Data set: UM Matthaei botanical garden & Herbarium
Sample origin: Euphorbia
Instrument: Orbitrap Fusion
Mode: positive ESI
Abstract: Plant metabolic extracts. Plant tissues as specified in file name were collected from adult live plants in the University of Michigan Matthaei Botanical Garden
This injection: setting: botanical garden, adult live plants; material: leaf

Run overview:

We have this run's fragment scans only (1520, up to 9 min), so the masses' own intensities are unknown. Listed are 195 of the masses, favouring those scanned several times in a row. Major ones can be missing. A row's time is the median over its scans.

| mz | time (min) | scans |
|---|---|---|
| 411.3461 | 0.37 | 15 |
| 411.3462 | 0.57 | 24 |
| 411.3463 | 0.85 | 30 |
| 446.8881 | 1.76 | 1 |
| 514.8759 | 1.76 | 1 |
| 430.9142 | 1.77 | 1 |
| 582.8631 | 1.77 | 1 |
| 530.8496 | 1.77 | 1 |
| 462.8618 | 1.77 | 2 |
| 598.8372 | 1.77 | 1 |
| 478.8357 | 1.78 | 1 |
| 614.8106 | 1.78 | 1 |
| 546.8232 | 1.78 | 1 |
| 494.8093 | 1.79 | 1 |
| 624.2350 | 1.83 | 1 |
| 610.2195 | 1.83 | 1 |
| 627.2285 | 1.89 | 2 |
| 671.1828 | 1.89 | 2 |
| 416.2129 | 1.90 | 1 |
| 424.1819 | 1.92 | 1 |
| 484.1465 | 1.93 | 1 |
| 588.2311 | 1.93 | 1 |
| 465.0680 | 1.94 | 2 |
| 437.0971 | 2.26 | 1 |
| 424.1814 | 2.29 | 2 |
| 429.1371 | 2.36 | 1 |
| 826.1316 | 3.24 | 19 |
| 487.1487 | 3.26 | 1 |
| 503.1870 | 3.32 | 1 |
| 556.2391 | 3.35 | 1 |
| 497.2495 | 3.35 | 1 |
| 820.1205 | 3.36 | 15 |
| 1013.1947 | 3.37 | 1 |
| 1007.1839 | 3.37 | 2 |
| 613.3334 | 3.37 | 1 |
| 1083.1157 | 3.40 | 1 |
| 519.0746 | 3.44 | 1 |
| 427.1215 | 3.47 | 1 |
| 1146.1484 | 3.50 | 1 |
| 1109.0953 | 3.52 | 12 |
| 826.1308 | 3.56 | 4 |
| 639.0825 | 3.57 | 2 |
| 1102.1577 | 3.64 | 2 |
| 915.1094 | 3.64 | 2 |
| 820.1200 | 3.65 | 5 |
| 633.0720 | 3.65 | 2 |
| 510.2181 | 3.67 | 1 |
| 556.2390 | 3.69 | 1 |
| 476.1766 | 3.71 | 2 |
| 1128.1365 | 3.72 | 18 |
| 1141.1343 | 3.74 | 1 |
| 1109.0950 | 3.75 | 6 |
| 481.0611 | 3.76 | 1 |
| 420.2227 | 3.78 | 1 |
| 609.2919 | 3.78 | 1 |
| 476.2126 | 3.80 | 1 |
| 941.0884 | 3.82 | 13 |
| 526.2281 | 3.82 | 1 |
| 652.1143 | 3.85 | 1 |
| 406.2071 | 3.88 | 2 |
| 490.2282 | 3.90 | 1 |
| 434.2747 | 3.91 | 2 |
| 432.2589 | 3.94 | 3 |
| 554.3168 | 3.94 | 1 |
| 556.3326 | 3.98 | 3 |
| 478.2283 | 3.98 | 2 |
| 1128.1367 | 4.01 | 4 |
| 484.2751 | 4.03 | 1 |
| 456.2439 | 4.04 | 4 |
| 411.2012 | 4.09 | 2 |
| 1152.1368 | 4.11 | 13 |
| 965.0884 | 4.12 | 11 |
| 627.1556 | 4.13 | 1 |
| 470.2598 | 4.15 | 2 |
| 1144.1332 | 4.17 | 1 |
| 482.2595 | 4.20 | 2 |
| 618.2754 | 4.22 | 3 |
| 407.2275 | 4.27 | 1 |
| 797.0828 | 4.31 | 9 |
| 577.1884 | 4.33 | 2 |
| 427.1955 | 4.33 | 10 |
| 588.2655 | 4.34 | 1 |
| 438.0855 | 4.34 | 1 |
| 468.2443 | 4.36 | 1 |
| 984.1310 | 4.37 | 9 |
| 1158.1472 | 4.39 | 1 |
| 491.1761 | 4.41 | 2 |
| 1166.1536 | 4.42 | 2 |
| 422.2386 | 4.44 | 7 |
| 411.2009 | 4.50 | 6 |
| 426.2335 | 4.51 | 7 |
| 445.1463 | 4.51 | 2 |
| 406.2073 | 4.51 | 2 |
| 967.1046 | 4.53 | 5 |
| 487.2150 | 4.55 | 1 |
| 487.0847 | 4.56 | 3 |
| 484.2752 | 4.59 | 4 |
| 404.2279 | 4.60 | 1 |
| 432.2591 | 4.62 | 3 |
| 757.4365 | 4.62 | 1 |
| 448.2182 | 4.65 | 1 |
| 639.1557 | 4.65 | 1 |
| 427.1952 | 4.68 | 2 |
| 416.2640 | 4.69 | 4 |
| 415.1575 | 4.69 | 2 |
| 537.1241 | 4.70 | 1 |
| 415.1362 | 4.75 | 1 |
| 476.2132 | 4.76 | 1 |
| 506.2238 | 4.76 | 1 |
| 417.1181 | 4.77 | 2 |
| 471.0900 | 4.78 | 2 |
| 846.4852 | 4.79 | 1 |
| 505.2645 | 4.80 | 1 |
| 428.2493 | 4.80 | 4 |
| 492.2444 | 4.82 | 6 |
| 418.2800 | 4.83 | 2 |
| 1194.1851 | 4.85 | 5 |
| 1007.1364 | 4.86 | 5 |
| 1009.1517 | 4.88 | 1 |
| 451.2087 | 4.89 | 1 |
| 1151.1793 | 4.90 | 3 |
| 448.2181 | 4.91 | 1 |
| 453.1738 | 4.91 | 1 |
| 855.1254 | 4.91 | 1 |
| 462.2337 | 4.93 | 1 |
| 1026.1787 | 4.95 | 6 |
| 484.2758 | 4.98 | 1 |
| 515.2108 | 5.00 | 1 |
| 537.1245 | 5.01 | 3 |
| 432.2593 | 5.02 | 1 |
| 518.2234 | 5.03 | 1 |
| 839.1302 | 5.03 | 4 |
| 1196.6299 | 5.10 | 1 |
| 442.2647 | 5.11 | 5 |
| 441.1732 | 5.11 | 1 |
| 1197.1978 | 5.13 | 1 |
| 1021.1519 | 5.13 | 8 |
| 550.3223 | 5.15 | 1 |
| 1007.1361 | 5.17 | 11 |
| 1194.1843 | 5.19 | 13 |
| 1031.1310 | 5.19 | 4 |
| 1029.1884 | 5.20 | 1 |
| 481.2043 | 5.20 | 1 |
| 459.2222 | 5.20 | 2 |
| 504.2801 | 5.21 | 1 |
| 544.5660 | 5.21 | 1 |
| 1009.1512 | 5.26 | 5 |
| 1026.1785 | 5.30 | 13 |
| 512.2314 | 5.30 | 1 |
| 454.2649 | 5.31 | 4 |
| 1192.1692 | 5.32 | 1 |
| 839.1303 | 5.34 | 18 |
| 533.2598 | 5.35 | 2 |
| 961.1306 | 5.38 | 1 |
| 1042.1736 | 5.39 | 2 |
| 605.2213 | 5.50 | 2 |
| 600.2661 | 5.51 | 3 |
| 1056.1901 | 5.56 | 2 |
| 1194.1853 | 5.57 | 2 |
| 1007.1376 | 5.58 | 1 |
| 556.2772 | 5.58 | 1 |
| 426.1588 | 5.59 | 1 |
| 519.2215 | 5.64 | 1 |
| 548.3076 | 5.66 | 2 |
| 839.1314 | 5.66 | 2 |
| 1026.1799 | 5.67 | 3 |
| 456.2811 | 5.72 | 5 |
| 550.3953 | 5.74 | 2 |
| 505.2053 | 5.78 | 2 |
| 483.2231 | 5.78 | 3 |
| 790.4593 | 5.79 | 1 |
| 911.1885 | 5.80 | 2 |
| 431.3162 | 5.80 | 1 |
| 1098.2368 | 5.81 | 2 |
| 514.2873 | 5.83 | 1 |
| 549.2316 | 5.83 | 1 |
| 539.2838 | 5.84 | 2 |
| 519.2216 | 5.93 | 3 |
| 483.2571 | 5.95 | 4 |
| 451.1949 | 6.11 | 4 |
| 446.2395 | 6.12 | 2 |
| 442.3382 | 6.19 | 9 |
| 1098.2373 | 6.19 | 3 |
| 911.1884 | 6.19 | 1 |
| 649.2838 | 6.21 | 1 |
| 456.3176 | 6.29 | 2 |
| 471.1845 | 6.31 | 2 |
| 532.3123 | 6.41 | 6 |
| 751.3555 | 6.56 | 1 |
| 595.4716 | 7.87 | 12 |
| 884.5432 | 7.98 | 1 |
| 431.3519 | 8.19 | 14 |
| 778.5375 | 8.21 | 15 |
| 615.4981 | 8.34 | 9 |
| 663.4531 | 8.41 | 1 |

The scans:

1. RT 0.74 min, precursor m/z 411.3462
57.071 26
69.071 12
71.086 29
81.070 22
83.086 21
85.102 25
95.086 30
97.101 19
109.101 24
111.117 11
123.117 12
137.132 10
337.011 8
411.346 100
C25H47O4+; most likely C25H48O5 as [M+H-H2O]+. No structure assigned. Estimated probability 0.93.
Peak assignments:
  57.071 = C4H9+
  69.071 = C5H9+
  71.086 = C5H11+
  81.070 = C6H9+
  83.086 = C6H11+
  85.102 = C6H13+
  95.086 = C7H11+
  97.101 = C7H13+
  109.101 = C8H13+
  111.117 = C8H15+
  123.117 = C9H15+
  137.132 = C10H17+
  411.346 = C25H47O4+ precursor

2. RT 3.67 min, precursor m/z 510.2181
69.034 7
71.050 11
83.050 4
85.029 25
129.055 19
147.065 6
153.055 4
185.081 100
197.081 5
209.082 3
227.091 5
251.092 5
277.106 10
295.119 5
[M+NH4]+ of C21H32O13; a weak lead is COc1cc(OC2OC(CO)C(O)C(O)C2OC2OC(C)C(O)C(O)C2O)cc(OC)c1OC or something close to it. Estimated probability 0.52.
Peak assignments:
  69.034 = C4H5O+
  71.050 = C4H7O+
  85.029 = C4H5O2+
  129.055 = C6H9O3+
  147.065 = C6H11O4+
  153.055 = C8H9O3+
  185.081 = C9H13O4+
  197.081 = C10H13O4+
  227.091 = C11H15O5+
  251.092 = C13H15O5+
  277.106 = C15H17O5+

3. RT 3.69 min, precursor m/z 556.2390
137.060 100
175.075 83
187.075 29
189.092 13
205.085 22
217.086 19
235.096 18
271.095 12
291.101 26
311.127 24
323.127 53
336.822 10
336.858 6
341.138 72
[M+NH4]+ of C26H34O12: COc1cc(C(O)C2COC(c3ccc(OC4OC(CO)C(O)C(O)C4O)c(OC)c3)C2CO)ccc1O, or an isomer much like it. Estimated probability 0.92.
Structure candidates for C26H34O12 [M+NH4]+, most likely first:
  olivil 4-O-glucopyranoside, COc1cc(CC2(O)COC(c3ccc(OC4OC(CO)C(O)C(O)C4O)c(OC)c3)C2CO)ccc1O 0.08
  COc1cc(C(O)C2COC(c3ccc(OC4OC(CO)C(O)C(O)C4O)c(OC)c3)C2CO)ccc1O 0.08
  Olivil 4'-O-glucoside, COc1cc(C2OCC(O)(Cc3ccc(OC4OC(CO)C(O)C(O)C4O)c(OC)c3)C2CO)ccc1O 0.06
  COc1cc2c(cc1O)CC(O)(CO)C(CO)C2c1ccc(OC2OC(CO)C(O)C(O)C2O)c(OC)c1 0.05
  Tanegoside (Not validated), COc1cc(C2OCC(C(OC3OC(CO)C(O)C(O)C3O)c3ccc(O)c(OC)c3)C2CO)ccc1O 0.04
  not listed 0.69
Peak assignments:
  137.060 = C8H9O2+
  175.075 = C11H11O2+
  187.075 = C12H11O2+
  189.092 = C12H13O2+
  205.085 = C12H13O3+
  217.086 = C13H13O3+
  235.096 = C13H15O4+
  271.095 = C16H15O4+
  291.101 = C19H15O3+

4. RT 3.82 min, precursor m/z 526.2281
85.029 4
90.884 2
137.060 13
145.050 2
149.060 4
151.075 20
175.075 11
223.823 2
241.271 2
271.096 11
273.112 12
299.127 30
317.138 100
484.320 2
[M+NH4]+ of C25H32O11; a weak lead is 4,7'-Epoxy-3'-methoxy-4',5,9,9'-lignanetetrol 9'-glucoside, COc1cc(C2Oc3c(O)cc(CCCO)cc3C2COC2OC(CO)C(O)C(O)C2O)ccc1O or something close to it. Estimated probability 0.52.
Structure candidates for C25H32O11 [M+NH4]+, most likely first:
  4,7'-Epoxy-3'-methoxy-4',5,9,9'-lignanetetrol 9'-glucoside, COc1cc(C2Oc3c(O)cc(CCCO)cc3C2COC2OC(CO)C(O)C(O)C2O)ccc1O 0.28
  Massonianoside D, COc1cc(C2Oc3c(O)cc(CCCO)cc3C2CO)ccc1OC1OC(CO)C(O)C(O)C1O 0.04
  not listed 0.68
Peak assignments:
  137.060 = C8H9O2+
  151.075 = C9H11O2+
  175.075 = C11H11O2+
  271.096 = C16H15O4+
  273.112 = C16H17O4+
  299.127 = C18H19O4+
  317.138 = C18H21O5+

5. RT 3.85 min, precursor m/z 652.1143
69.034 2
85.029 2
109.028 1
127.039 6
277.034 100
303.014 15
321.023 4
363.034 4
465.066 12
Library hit: Corilagin; C27H22O18; [M+NH4]+; O=C(OC1OC2COC(=O)c3cc(O)c(O)c(O)c3-c3c(cc(O)c(O)c3O)C(=O)OC(C2O)C1O)c1cc(O)c(O)c(O)c1. Regioisomers cannot be ruled out by MS2.
Peak assignments:
  85.029 = C4H5O2+
  127.039 = C6H7O3+
  277.034 = C13H9O7+
  321.023 = C14H9O9+
  363.034 = C16H11O10+
  465.066 = C20H17O13+

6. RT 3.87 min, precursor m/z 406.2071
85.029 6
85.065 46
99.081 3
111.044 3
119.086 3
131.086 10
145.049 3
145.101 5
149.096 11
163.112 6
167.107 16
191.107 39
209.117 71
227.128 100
C18H28O9, seen as [M+NH4]+. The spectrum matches 12:4+3O fatty acyl hexoside, O=C(O)CC1CCC(=O)C1CC=CCCOC1OC(CO)C(O)C(O)C1O (MSI level 2). Isomers are not excluded.
Peak assignments:
  85.029 = C4H5O2+
  85.065 = C5H9O+
  99.081 = C6H11O+
  111.044 = C6H7O2+
  131.086 = C10H11+
  145.049 = C6H9O4+
  145.101 = C11H13+
  149.096 = C10H13O+
  163.112 = C11H15O+
  167.107 = C10H15O2+
  191.107 = C12H15O2+
  209.117 = C12H17O3+
  227.128 = C12H19O4+

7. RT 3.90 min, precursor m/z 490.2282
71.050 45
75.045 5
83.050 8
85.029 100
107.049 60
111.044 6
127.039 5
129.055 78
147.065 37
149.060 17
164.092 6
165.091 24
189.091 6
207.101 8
[M+NH4]+ of C22H32O11; a weak lead is Eugenol rutinoside, C=CCc1ccc(OC2OC(COC3OC(C)C(O)C(O)C3O)C(O)C(O)C2O)c(OC)c1 or something close to it. Estimated probability 0.52.
Structure candidates for C22H32O11 [M+NH4]+, most likely first:
  Eugenol rutinoside, C=CCc1ccc(OC2OC(COC3OC(C)C(O)C(O)C3O)C(O)C(O)C2O)c(OC)c1 0.35
  not listed 0.65
Peak assignments:
  71.050 = C4H7O+
  75.045 = C3H7O2+
  83.050 = C5H7O+
  85.029 = C4H5O2+
  107.049 = C7H7O+
  111.044 = C6H7O2+
  127.039 = C6H7O3+
  129.055 = C6H9O3+
  147.065 = C6H11O4+
  149.060 = C9H9O2+
  164.092 = C6H14NO4+
  165.091 = C10H13O2+
  189.091 = C12H13O2+
  207.101 = C12H15O3+

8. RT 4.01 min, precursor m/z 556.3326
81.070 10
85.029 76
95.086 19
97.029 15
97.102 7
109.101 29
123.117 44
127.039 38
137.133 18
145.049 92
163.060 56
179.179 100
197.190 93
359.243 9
[M+NH4]+ of C25H46O12; a weak lead is CC(CCC1C(C)CC(OC2OC(CO)C(O)C(O)C2O)CC1(C)C)OC1OC(CO)C(O)C(O)C1O or something close to it. Estimated probability 0.51.
Peak assignments:
  81.070 = C6H9+
  85.029 = C4H5O2+
  95.086 = C7H11+
  97.029 = C5H5O2+
  97.102 = C7H13+
  109.101 = C8H13+
  123.117 = C9H15+
  127.039 = C6H7O3+
  137.133 = C10H17+
  145.049 = C6H9O4+
  163.060 = C6H11O5+
  179.179 = C13H23+
  197.190 = C13H25O+
  359.243 = C19H35O6+

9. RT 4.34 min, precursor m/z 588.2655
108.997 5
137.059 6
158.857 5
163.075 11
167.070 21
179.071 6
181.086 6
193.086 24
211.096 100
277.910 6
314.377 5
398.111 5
[M+NH4]+ of C27H38O13; a weak lead is COc1cc(C(O)C(CO)Oc2c(OC)cc(CCCO)cc2OC)ccc1OC1OC(CO)C(O)C(O)C1O or something close to it. Estimated probability 0.51.
Peak assignments:
  137.059 = C8H9O2+
  163.075 = C10H11O2+
  167.070 = C9H11O3+
  179.071 = C10H11O3+
  181.086 = C10H13O3+
  193.086 = C11H13O3+
  211.096 = C11H15O4+

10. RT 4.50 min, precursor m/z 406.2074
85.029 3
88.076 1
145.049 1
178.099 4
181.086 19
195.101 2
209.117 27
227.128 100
[M+NH4]+ of C18H28O9; a weak lead is COc1cc(CCCOC2OC(CO)C(O)C(O)C2O)cc(OC)c1OC or something close to it. Estimated probability 0.51.
Peak assignments:
  181.086 = C10H13O3+
  209.117 = C12H17O3+
  227.128 = C12H19O4+

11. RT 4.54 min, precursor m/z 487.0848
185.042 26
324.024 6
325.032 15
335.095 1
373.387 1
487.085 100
[M+Na]+ of C21H20O12; a weak lead is Hyperoside, O=c1c(OC2OC(CO)C(O)C(O)C2O)c(-c2ccc(O)c(O)c2)oc2cc(O)cc(O)c12 or something close to it. Estimated probability 0.65.
Peak assignments:
  185.042 = C6H10NaO5+
  324.024 = C15H9NaO7+•
  325.032 = C15H10NaO7+
  487.085 = C21H20NaO12+ precursor

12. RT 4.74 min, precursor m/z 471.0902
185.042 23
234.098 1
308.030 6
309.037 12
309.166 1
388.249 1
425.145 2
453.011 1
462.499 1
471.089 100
[M+Na]+ of C21H20O11; probably Kaempferol-3-O-glucoside, O=c1c(OC2OC(CO)C(O)C(O)C2O)c(-c2ccc(O)cc2)oc2cc(O)cc(O)c12 or a near isomer. Estimated probability 0.80.
Peak assignments:
  185.042 = C6H10NaO5+
  308.030 = C15H9NaO6+•
  309.037 = C15H10NaO6+
  471.089 = C21H20NaO11+ precursor

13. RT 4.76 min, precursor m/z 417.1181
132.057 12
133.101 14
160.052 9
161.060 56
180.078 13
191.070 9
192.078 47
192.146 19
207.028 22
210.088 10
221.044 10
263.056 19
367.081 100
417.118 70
[M+H]+ of C21H20O9; a weak lead is Cleomiscosin C, COc1cc(C2Oc3c(OC)cc4ccc(=O)oc4c3OC2CO)cc(OC)c1O or something close to it. Estimated probability 0.52.
Structure candidates for C21H20O9 [M+H]+, most likely first:
  Cleomiscosin C, COc1cc(C2Oc3c(OC)cc4ccc(=O)oc4c3OC2CO)cc(OC)c1O 0.23
  Clemiscosin D, COc1cc(C2Oc3c(c(OC)cc4ccc(=O)oc34)OC2CO)cc(OC)c1O 0.10
  Aleuritin, COc1cc(C2Oc3c(OC)cc4oc(=O)ccc4c3OC2CO)cc(OC)c1O 0.04
  not listed 0.63
Peak assignments:
  132.057 = C9H8O+•
  133.101 = C10H13+
  161.060 = C10H9O2+
  180.078 = C10H12O3+•
  191.070 = C11H11O3+
  192.078 = C11H12O3+•
  207.028 = C10H7O5+
  221.044 = C11H9O5+
  263.056 = C13H11O6+
  367.081 = C20H15O7+
  417.118 = C21H21O9+ precursor

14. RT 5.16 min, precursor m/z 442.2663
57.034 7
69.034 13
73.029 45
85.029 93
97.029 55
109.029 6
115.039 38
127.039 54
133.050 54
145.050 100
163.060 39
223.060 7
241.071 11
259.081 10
2-octoxy-6-[[(2S,3R,4S,5R)-3,4,5-trihydroxyoxan-2-yl]oxymethyl]oxane-3,4,5-triol, C19H36O10, [M+NH4]+, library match (level 2). SMILES C1(O)C(O)COC(OCC2OC(OCCCCCCCC)C(O)C(O)C2O)C1O No standard was run, so an isomer is possible.
Peak assignments:
  57.034 = C3H5O+
  69.034 = C4H5O+
  73.029 = C3H5O2+
  85.029 = C4H5O2+
  97.029 = C5H5O2+
  109.029 = C6H5O2+
  115.039 = C5H7O3+
  127.039 = C6H7O3+
  133.050 = C5H9O4+
  145.050 = C6H9O4+
  163.060 = C6H11O5+
  223.060 = C11H11O5+
  241.071 = C11H13O6+

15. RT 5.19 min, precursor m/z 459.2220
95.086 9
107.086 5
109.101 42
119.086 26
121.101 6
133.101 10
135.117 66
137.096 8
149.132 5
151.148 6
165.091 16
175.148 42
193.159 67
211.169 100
[M+H]+ of C22H34O10; a weak lead is CC1=CC(=O)CC(C)(C)C1CCC(C)OC1OC(COC(=O)CC(=O)O)C(O)C(O)C1O or something close to it. Estimated probability 0.70. Class: Fatty Acyls.
Peak assignments:
  95.086 = C7H11+
  107.086 = C8H11+
  109.101 = C8H13+
  119.086 = C9H11+
  121.101 = C9H13+
  133.101 = C10H13+
  135.117 = C10H15+
  137.096 = C9H13O+
  149.132 = C11H17+
  151.148 = C11H19+
  165.091 = C10H13O2+
  175.148 = C13H19+
  193.159 = C13H21O+
  211.169 = C13H23O2+

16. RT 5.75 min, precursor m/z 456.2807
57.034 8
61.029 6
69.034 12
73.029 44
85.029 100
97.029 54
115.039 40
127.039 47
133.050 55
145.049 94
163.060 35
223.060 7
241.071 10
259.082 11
[M+NH4]+ of C20H38O10; a weak lead is CCCCCCCCOC1OC(COC2OC(C)C(O)C(O)C2O)C(O)C(O)C1O or something close to it. Estimated probability 0.52. Class: Fatty Acyls.
Peak assignments:
  57.034 = C3H5O+
  61.029 = C2H5O2+
  69.034 = C4H5O+
  73.029 = C3H5O2+
  85.029 = C4H5O2+
  97.029 = C5H5O2+
  115.039 = C5H7O3+
  127.039 = C6H7O3+
  133.050 = C5H9O4+
  145.049 = C6H9O4+
  163.060 = C6H11O5+
  223.060 = C11H11O5+
  241.071 = C11H13O6+

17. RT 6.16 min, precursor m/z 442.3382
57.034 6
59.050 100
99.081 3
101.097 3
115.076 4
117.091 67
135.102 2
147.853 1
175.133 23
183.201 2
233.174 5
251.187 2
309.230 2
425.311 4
Likely PPG (7), CC(O)COC(C)COC(C)COC(C)COC(C)COC(C)COC(C)CO (C21H44O8, [M+NH4]+). Estimated probability 0.86.
Structure candidates for C21H44O8 [M+NH4]+, most likely first:
  PPG (7), CC(O)COC(C)COC(C)COC(C)COC(C)COC(C)COC(C)CO 0.86
  CC(O)COCC(C)OCC(C)OCC(C)OCC(C)OCC(C)OCC(C)O 0.03
  not listed 0.11
Peak assignments:
  57.034 = C3H5O+
  59.050 = C3H7O+
  117.091 = C6H13O2+
  175.133 = C9H19O3+
  233.174 = C12H25O4+
  425.311 = C21H45O8+

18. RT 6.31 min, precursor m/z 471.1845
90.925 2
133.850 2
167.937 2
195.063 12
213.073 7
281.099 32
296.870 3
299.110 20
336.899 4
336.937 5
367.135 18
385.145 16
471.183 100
Likely CC(O)CC(=O)OC(C)CC(=O)OC(C)CC(=O)OC(C)CC(=O)OC(C)CC(=O)O (C20H32O11, [M+Na]+). Estimated probability 0.77.
Structure candidates for C20H32O11 [M+Na]+, most likely first:
  CC(O)CC(=O)OC(C)CC(=O)OC(C)CC(=O)OC(C)CC(=O)OC(C)CC(=O)O 0.77
  not listed 0.23
Peak assignments:
  195.063 = C8H12NaO4+
  213.073 = C8H14NaO5+
  281.099 = C12H18NaO6+
  299.110 = C12H20NaO7+
  367.135 = C16H24NaO8+
  471.183 = C20H32NaO11+ precursor

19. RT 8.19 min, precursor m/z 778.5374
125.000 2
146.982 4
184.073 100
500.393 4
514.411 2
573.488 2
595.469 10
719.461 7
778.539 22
[M+H]+ of PC 36:6, C44H76NO8P. Estimated probability 0.97.
Peak assignments:
  184.073 = C5H15NO4P+
  778.539 = C44H77NO8P+ precursor

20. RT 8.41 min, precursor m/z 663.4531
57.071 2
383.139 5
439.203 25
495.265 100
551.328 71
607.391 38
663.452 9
Level 2: Tris(2,4-di-tert-butylphenyl)phosphate | C42H63O4P | [M+H]+ | c1(OP(=O)(Oc2ccc(C(C)(C)C)cc2C(C)(C)C)Oc2ccc(C(C)(C)C)cc2C(C)(C)C)ccc(C(C)(C)C)cc1C(C)(C)C.
Peak assignments:
  439.203 = C26H32O4P+
  495.265 = C30H40O4P+
  551.328 = C34H48O4P+
  607.391 = C38H56O4P+
  663.452 = C42H64O4P+ precursor

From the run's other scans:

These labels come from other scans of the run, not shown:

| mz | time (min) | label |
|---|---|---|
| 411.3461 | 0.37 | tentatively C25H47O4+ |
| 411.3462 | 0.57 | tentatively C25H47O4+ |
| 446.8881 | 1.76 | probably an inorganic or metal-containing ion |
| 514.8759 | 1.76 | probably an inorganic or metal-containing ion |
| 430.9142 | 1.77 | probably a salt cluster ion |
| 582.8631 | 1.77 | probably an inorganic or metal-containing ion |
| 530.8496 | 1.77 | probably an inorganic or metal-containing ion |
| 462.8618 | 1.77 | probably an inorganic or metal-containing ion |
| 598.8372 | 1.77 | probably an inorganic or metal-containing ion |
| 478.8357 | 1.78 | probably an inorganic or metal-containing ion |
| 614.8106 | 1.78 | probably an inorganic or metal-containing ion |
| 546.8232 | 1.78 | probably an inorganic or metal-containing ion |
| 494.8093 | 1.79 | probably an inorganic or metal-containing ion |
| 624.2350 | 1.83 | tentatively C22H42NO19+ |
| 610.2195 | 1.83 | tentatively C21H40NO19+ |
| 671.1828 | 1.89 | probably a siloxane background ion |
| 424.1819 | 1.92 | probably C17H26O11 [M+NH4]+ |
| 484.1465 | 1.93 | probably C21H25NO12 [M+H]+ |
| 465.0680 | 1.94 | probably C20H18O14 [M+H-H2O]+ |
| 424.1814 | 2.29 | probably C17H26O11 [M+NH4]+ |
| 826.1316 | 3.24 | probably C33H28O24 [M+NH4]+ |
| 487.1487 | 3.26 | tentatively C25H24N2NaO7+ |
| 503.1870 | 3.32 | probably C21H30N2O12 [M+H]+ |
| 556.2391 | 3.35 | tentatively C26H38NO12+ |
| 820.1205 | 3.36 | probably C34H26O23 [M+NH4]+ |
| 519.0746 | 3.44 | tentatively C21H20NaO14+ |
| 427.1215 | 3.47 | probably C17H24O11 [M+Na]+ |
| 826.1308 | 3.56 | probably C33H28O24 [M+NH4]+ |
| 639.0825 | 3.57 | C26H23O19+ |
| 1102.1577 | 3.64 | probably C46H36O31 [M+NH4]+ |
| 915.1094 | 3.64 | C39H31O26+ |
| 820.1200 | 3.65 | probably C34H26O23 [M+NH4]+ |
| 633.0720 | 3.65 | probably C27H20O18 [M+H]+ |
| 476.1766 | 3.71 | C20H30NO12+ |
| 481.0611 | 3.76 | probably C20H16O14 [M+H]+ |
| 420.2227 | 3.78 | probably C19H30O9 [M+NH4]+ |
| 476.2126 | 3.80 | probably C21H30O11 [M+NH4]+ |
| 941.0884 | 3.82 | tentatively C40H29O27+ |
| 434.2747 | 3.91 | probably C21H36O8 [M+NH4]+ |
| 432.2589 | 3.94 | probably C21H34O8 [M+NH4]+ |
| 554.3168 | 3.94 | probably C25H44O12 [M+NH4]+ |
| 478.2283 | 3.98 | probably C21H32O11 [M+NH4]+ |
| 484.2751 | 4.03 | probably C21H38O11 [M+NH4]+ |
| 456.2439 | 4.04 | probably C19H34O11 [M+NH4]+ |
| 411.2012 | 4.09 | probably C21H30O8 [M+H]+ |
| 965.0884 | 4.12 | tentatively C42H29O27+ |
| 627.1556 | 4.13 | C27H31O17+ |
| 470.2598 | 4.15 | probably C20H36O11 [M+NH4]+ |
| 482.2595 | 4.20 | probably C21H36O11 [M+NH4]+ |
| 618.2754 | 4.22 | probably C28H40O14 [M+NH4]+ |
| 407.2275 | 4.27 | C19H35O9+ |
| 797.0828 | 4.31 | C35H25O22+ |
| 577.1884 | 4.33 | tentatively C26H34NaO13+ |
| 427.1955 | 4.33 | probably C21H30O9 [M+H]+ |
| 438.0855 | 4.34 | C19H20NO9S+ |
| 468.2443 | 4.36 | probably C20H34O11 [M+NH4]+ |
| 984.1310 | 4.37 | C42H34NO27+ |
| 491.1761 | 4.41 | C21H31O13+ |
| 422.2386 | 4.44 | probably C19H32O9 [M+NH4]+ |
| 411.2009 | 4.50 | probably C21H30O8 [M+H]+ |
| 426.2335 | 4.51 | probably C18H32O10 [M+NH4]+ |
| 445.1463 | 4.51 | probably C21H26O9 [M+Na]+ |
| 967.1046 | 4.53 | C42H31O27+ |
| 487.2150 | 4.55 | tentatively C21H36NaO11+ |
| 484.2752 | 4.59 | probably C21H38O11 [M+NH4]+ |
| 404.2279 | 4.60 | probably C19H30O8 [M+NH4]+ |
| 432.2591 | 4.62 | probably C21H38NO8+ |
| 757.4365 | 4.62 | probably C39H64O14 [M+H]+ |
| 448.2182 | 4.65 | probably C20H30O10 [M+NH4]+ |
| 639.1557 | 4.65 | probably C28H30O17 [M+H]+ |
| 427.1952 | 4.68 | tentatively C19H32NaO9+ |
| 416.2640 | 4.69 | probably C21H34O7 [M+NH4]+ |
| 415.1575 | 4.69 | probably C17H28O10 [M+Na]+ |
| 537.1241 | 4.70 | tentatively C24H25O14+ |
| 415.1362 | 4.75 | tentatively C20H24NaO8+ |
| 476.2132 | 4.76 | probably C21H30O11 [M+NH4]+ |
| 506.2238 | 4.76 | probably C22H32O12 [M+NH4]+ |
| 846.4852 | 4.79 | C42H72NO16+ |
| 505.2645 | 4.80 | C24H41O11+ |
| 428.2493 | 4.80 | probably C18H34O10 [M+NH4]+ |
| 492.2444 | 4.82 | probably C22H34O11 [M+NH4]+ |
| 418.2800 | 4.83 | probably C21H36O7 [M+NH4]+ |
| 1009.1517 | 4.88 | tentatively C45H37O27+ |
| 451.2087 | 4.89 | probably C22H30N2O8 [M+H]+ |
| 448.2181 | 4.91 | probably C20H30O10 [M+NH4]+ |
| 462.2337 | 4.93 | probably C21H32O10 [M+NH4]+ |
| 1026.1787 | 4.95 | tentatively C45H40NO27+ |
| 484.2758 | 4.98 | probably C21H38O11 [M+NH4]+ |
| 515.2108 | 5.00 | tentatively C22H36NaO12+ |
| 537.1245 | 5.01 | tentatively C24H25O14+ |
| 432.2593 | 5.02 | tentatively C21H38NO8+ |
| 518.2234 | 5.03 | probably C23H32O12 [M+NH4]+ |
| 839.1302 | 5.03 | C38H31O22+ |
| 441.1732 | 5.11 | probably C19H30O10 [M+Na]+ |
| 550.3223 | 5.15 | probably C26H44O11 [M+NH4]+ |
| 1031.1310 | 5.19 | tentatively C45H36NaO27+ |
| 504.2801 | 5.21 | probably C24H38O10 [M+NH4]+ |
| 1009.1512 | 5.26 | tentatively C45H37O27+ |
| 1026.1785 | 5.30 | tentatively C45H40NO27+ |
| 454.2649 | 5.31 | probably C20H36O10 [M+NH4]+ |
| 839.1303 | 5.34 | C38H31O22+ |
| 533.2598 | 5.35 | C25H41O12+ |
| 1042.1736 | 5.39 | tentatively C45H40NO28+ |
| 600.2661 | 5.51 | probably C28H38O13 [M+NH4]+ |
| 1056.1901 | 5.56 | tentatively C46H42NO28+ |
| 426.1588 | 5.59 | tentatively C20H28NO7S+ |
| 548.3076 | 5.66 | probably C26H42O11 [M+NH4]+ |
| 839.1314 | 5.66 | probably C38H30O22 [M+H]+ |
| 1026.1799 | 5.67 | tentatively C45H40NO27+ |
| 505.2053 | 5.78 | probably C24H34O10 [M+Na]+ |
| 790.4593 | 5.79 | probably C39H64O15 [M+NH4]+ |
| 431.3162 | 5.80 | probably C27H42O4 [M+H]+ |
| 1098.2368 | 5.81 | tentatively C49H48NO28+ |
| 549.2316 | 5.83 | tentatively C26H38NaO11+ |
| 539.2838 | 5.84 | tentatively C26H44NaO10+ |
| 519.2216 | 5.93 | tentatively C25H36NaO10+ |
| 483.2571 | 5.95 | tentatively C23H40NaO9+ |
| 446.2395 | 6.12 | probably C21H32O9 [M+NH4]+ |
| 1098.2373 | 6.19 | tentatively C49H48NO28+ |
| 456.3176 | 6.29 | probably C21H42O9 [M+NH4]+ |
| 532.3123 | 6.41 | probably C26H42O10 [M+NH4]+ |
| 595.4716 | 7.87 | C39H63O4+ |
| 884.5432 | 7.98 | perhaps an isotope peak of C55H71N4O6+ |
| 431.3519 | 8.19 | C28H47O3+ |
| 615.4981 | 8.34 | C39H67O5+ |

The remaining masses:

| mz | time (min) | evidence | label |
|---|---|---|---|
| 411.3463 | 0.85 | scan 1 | probably C25H48O5 [M+H-H2O]+ |
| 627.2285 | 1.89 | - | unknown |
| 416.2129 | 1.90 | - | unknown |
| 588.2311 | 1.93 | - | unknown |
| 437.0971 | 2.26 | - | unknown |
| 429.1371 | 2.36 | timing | probably [M+Na]+ of the molecule that gives 424.1814 (C17H26O11) |
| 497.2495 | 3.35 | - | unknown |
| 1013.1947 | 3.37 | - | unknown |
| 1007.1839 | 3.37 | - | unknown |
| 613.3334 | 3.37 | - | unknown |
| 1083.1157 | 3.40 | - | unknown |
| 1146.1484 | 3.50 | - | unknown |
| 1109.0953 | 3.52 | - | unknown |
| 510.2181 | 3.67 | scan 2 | tentatively COc1cc(OC2OC(CO)C(O)C(O)C2OC2OC(C)C(O)C(O)C2O)cc(OC)c1OC or an isomer, C21H32O13 [M+NH4]+ |
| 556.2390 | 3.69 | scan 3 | COc1cc(C(O)C2COC(c3ccc(OC4OC(CO)C(O)C(O)C4O)c(OC)c3)C2CO)ccc1O or an isomer, C26H34O12 [M+NH4]+ |
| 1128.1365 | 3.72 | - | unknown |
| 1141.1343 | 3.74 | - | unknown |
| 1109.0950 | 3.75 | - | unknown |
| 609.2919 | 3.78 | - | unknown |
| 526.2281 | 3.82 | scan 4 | tentatively 4,7'-Epoxy-3'-methoxy-4',5,9,9'-lignanetetrol 9'-glucoside or an isomer, C25H32O11 [M+NH4]+ |
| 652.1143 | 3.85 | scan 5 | putatively Corilagin or an isomer, C27H22O18 [M+NH4]+ |
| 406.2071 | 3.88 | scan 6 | putatively 12:4+3O fatty acyl hexoside or an isomer, C18H28O9 [M+NH4]+ |
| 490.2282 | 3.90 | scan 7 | tentatively Eugenol rutinoside or an isomer, C22H32O11 [M+NH4]+ |
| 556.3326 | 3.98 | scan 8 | tentatively CC(CCC1C(C)CC(OC2OC(CO)C(O)C(O)C2O)CC1(C)C)OC1OC(CO)C(O)C(O)C1O or an isomer, C25H46O12 [M+NH4]+ |
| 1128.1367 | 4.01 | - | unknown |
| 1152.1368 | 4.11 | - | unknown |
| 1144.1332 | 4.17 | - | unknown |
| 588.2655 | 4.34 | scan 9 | tentatively COc1cc(C(O)C(CO)Oc2c(OC)cc(CCCO)cc2OC)ccc1OC1OC(CO)C(O)C(O)C1O or an isomer, C27H38O13 [M+NH4]+ |
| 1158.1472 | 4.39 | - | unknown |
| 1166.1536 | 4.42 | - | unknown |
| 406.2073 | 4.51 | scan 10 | tentatively COc1cc(CCCOC2OC(CO)C(O)C(O)C2O)cc(OC)c1OC or an isomer, C18H28O9 [M+NH4]+ |
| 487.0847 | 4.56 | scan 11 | tentatively Hyperoside or an isomer, C21H20O12 [M+Na]+ |
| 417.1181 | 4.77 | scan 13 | tentatively Cleomiscosin C or an isomer, C21H20O9 [M+H]+ |
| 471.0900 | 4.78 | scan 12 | likely Kaempferol-3-O-glucoside or an isomer, C21H20O11 [M+Na]+ |
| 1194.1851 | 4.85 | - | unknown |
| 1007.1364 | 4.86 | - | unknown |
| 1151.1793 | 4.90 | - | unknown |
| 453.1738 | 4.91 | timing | probably [M+Na]+ of the molecule that gives 448.2181 (C20H30O10) |
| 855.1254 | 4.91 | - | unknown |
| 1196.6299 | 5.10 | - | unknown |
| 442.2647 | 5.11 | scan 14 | putatively 2-octoxy-6-[[(2S,3R,4S,5R)-3,4,5-trihydroxyoxan-2-yl]oxymethyl]oxane-3,4,5-triol or an isomer, C19H36O10 [M+NH4]+ |
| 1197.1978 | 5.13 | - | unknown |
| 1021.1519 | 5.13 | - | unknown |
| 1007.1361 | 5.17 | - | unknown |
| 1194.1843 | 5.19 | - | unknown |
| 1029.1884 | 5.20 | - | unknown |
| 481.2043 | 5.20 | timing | probably [M+Na]+ of the molecule that gives 459.2222 (C22H34O10) |
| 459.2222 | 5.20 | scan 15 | tentatively CC1=CC(=O)CC(C)(C)C1CCC(C)OC1OC(COC(=O)CC(=O)O)C(O)C(O)C1O or an isomer, C22H34O10 [M+H]+ |
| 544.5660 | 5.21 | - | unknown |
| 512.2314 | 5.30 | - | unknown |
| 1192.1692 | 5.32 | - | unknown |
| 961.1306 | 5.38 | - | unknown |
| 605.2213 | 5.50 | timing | probably [M+Na]+ of the molecule that gives 600.2661 (C28H38O13) |
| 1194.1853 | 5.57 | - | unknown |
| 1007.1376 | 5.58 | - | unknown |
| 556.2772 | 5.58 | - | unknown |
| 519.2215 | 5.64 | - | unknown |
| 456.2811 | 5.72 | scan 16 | tentatively CCCCCCCCOC1OC(COC2OC(C)C(O)C(O)C2O)C(O)C(O)C1O or an isomer, C20H38O10 [M+NH4]+ |
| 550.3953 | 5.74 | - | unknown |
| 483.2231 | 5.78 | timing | probably [M+H]+ of the molecule that gives 505.2053 (C24H34O10) |
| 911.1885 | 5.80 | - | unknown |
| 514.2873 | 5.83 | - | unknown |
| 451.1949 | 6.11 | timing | probably [M+Na]+ of the molecule that gives 446.2395 (C21H32O9) |
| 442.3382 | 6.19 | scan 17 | likely PPG (7), C21H44O8 [M+NH4]+, usually a lab contaminant |
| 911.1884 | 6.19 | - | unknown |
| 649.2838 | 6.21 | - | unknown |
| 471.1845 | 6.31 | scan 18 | likely CC(O)CC(=O)OC(C)CC(=O)OC(C)CC(=O)OC(C)CC(=O)OC(C)CC(=O)O, C20H32O11 [M+Na]+ |
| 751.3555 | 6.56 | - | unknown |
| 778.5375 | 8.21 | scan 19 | PC 36:6, C44H76NO8P [M+H]+ |
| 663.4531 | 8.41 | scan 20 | putatively Tris(2,4-di-tert-butylphenyl)phosphate, C42H63O4P [M+H]+, usually a lab contaminant |

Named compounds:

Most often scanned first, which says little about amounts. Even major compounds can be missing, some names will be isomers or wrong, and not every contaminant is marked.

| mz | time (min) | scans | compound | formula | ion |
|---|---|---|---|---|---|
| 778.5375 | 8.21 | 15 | PC 36:6 | C44H76NO8P | [M+H]+ |
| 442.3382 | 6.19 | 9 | likely PPG (7), usually a lab contaminant | C21H44O8 | [M+NH4]+ |
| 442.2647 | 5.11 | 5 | putatively 2-octoxy-6-[[(2S,3R,4S,5R)-3,4,5-trihydroxyoxan-2-yl]oxymethyl]oxane-3,4,5-triol or an isomer | C19H36O10 | [M+NH4]+ |
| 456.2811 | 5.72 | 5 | tentatively CCCCCCCCOC1OC(COC2OC(C)C(O)C(O)C2O)C(O)C(O)C1O or an isomer | C20H38O10 | [M+NH4]+ |
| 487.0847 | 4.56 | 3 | tentatively Hyperoside or an isomer | C21H20O12 | [M+Na]+ |
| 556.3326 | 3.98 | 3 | tentatively CC(CCC1C(C)CC(OC2OC(CO)C(O)C(O)C2O)CC1(C)C)OC1OC(CO)C(O)C(O)C1O or an isomer | C25H46O12 | [M+NH4]+ |
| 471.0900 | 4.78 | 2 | likely Kaempferol-3-O-glucoside or an isomer | C21H20O11 | [M+Na]+ |
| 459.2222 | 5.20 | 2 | tentatively CC1=CC(=O)CC(C)(C)C1CCC(C)OC1OC(COC(=O)CC(=O)O)C(O)C(O)C1O or an isomer | C22H34O10 | [M+H]+ |
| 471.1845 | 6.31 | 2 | likely CC(O)CC(=O)OC(C)CC(=O)OC(C)CC(=O)OC(C)CC(=O)OC(C)CC(=O)O | C20H32O11 | [M+Na]+ |
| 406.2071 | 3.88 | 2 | putatively 12:4+3O fatty acyl hexoside or an isomer | C18H28O9 | [M+NH4]+ |
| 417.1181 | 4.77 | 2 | tentatively Cleomiscosin C or an isomer | C21H20O9 | [M+H]+ |
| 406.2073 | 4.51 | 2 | tentatively COc1cc(CCCOC2OC(CO)C(O)C(O)C2O)cc(OC)c1OC or an isomer | C18H28O9 | [M+NH4]+ |
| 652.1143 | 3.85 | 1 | putatively Corilagin or an isomer | C27H22O18 | [M+NH4]+ |
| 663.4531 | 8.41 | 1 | putatively Tris(2,4-di-tert-butylphenyl)phosphate, usually a lab contaminant | C42H63O4P | [M+H]+ |
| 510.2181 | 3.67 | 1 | tentatively COc1cc(OC2OC(CO)C(O)C(O)C2OC2OC(C)C(O)C(O)C2O)cc(OC)c1OC or an isomer | C21H32O13 | [M+NH4]+ |
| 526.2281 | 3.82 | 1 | tentatively 4,7'-Epoxy-3'-methoxy-4',5,9,9'-lignanetetrol 9'-glucoside or an isomer | C25H32O11 | [M+NH4]+ |
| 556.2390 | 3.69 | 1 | COc1cc(C(O)C2COC(c3ccc(OC4OC(CO)C(O)C(O)C4O)c(OC)c3)C2CO)ccc1O or an isomer | C26H34O12 | [M+NH4]+ |
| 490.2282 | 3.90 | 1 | tentatively Eugenol rutinoside or an isomer | C22H32O11 | [M+NH4]+ |
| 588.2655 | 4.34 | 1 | tentatively COc1cc(C(O)C(CO)Oc2c(OC)cc(CCCO)cc2OC)ccc1OC1OC(CO)C(O)C(O)C1O or an isomer | C27H38O13 | [M+NH4]+ |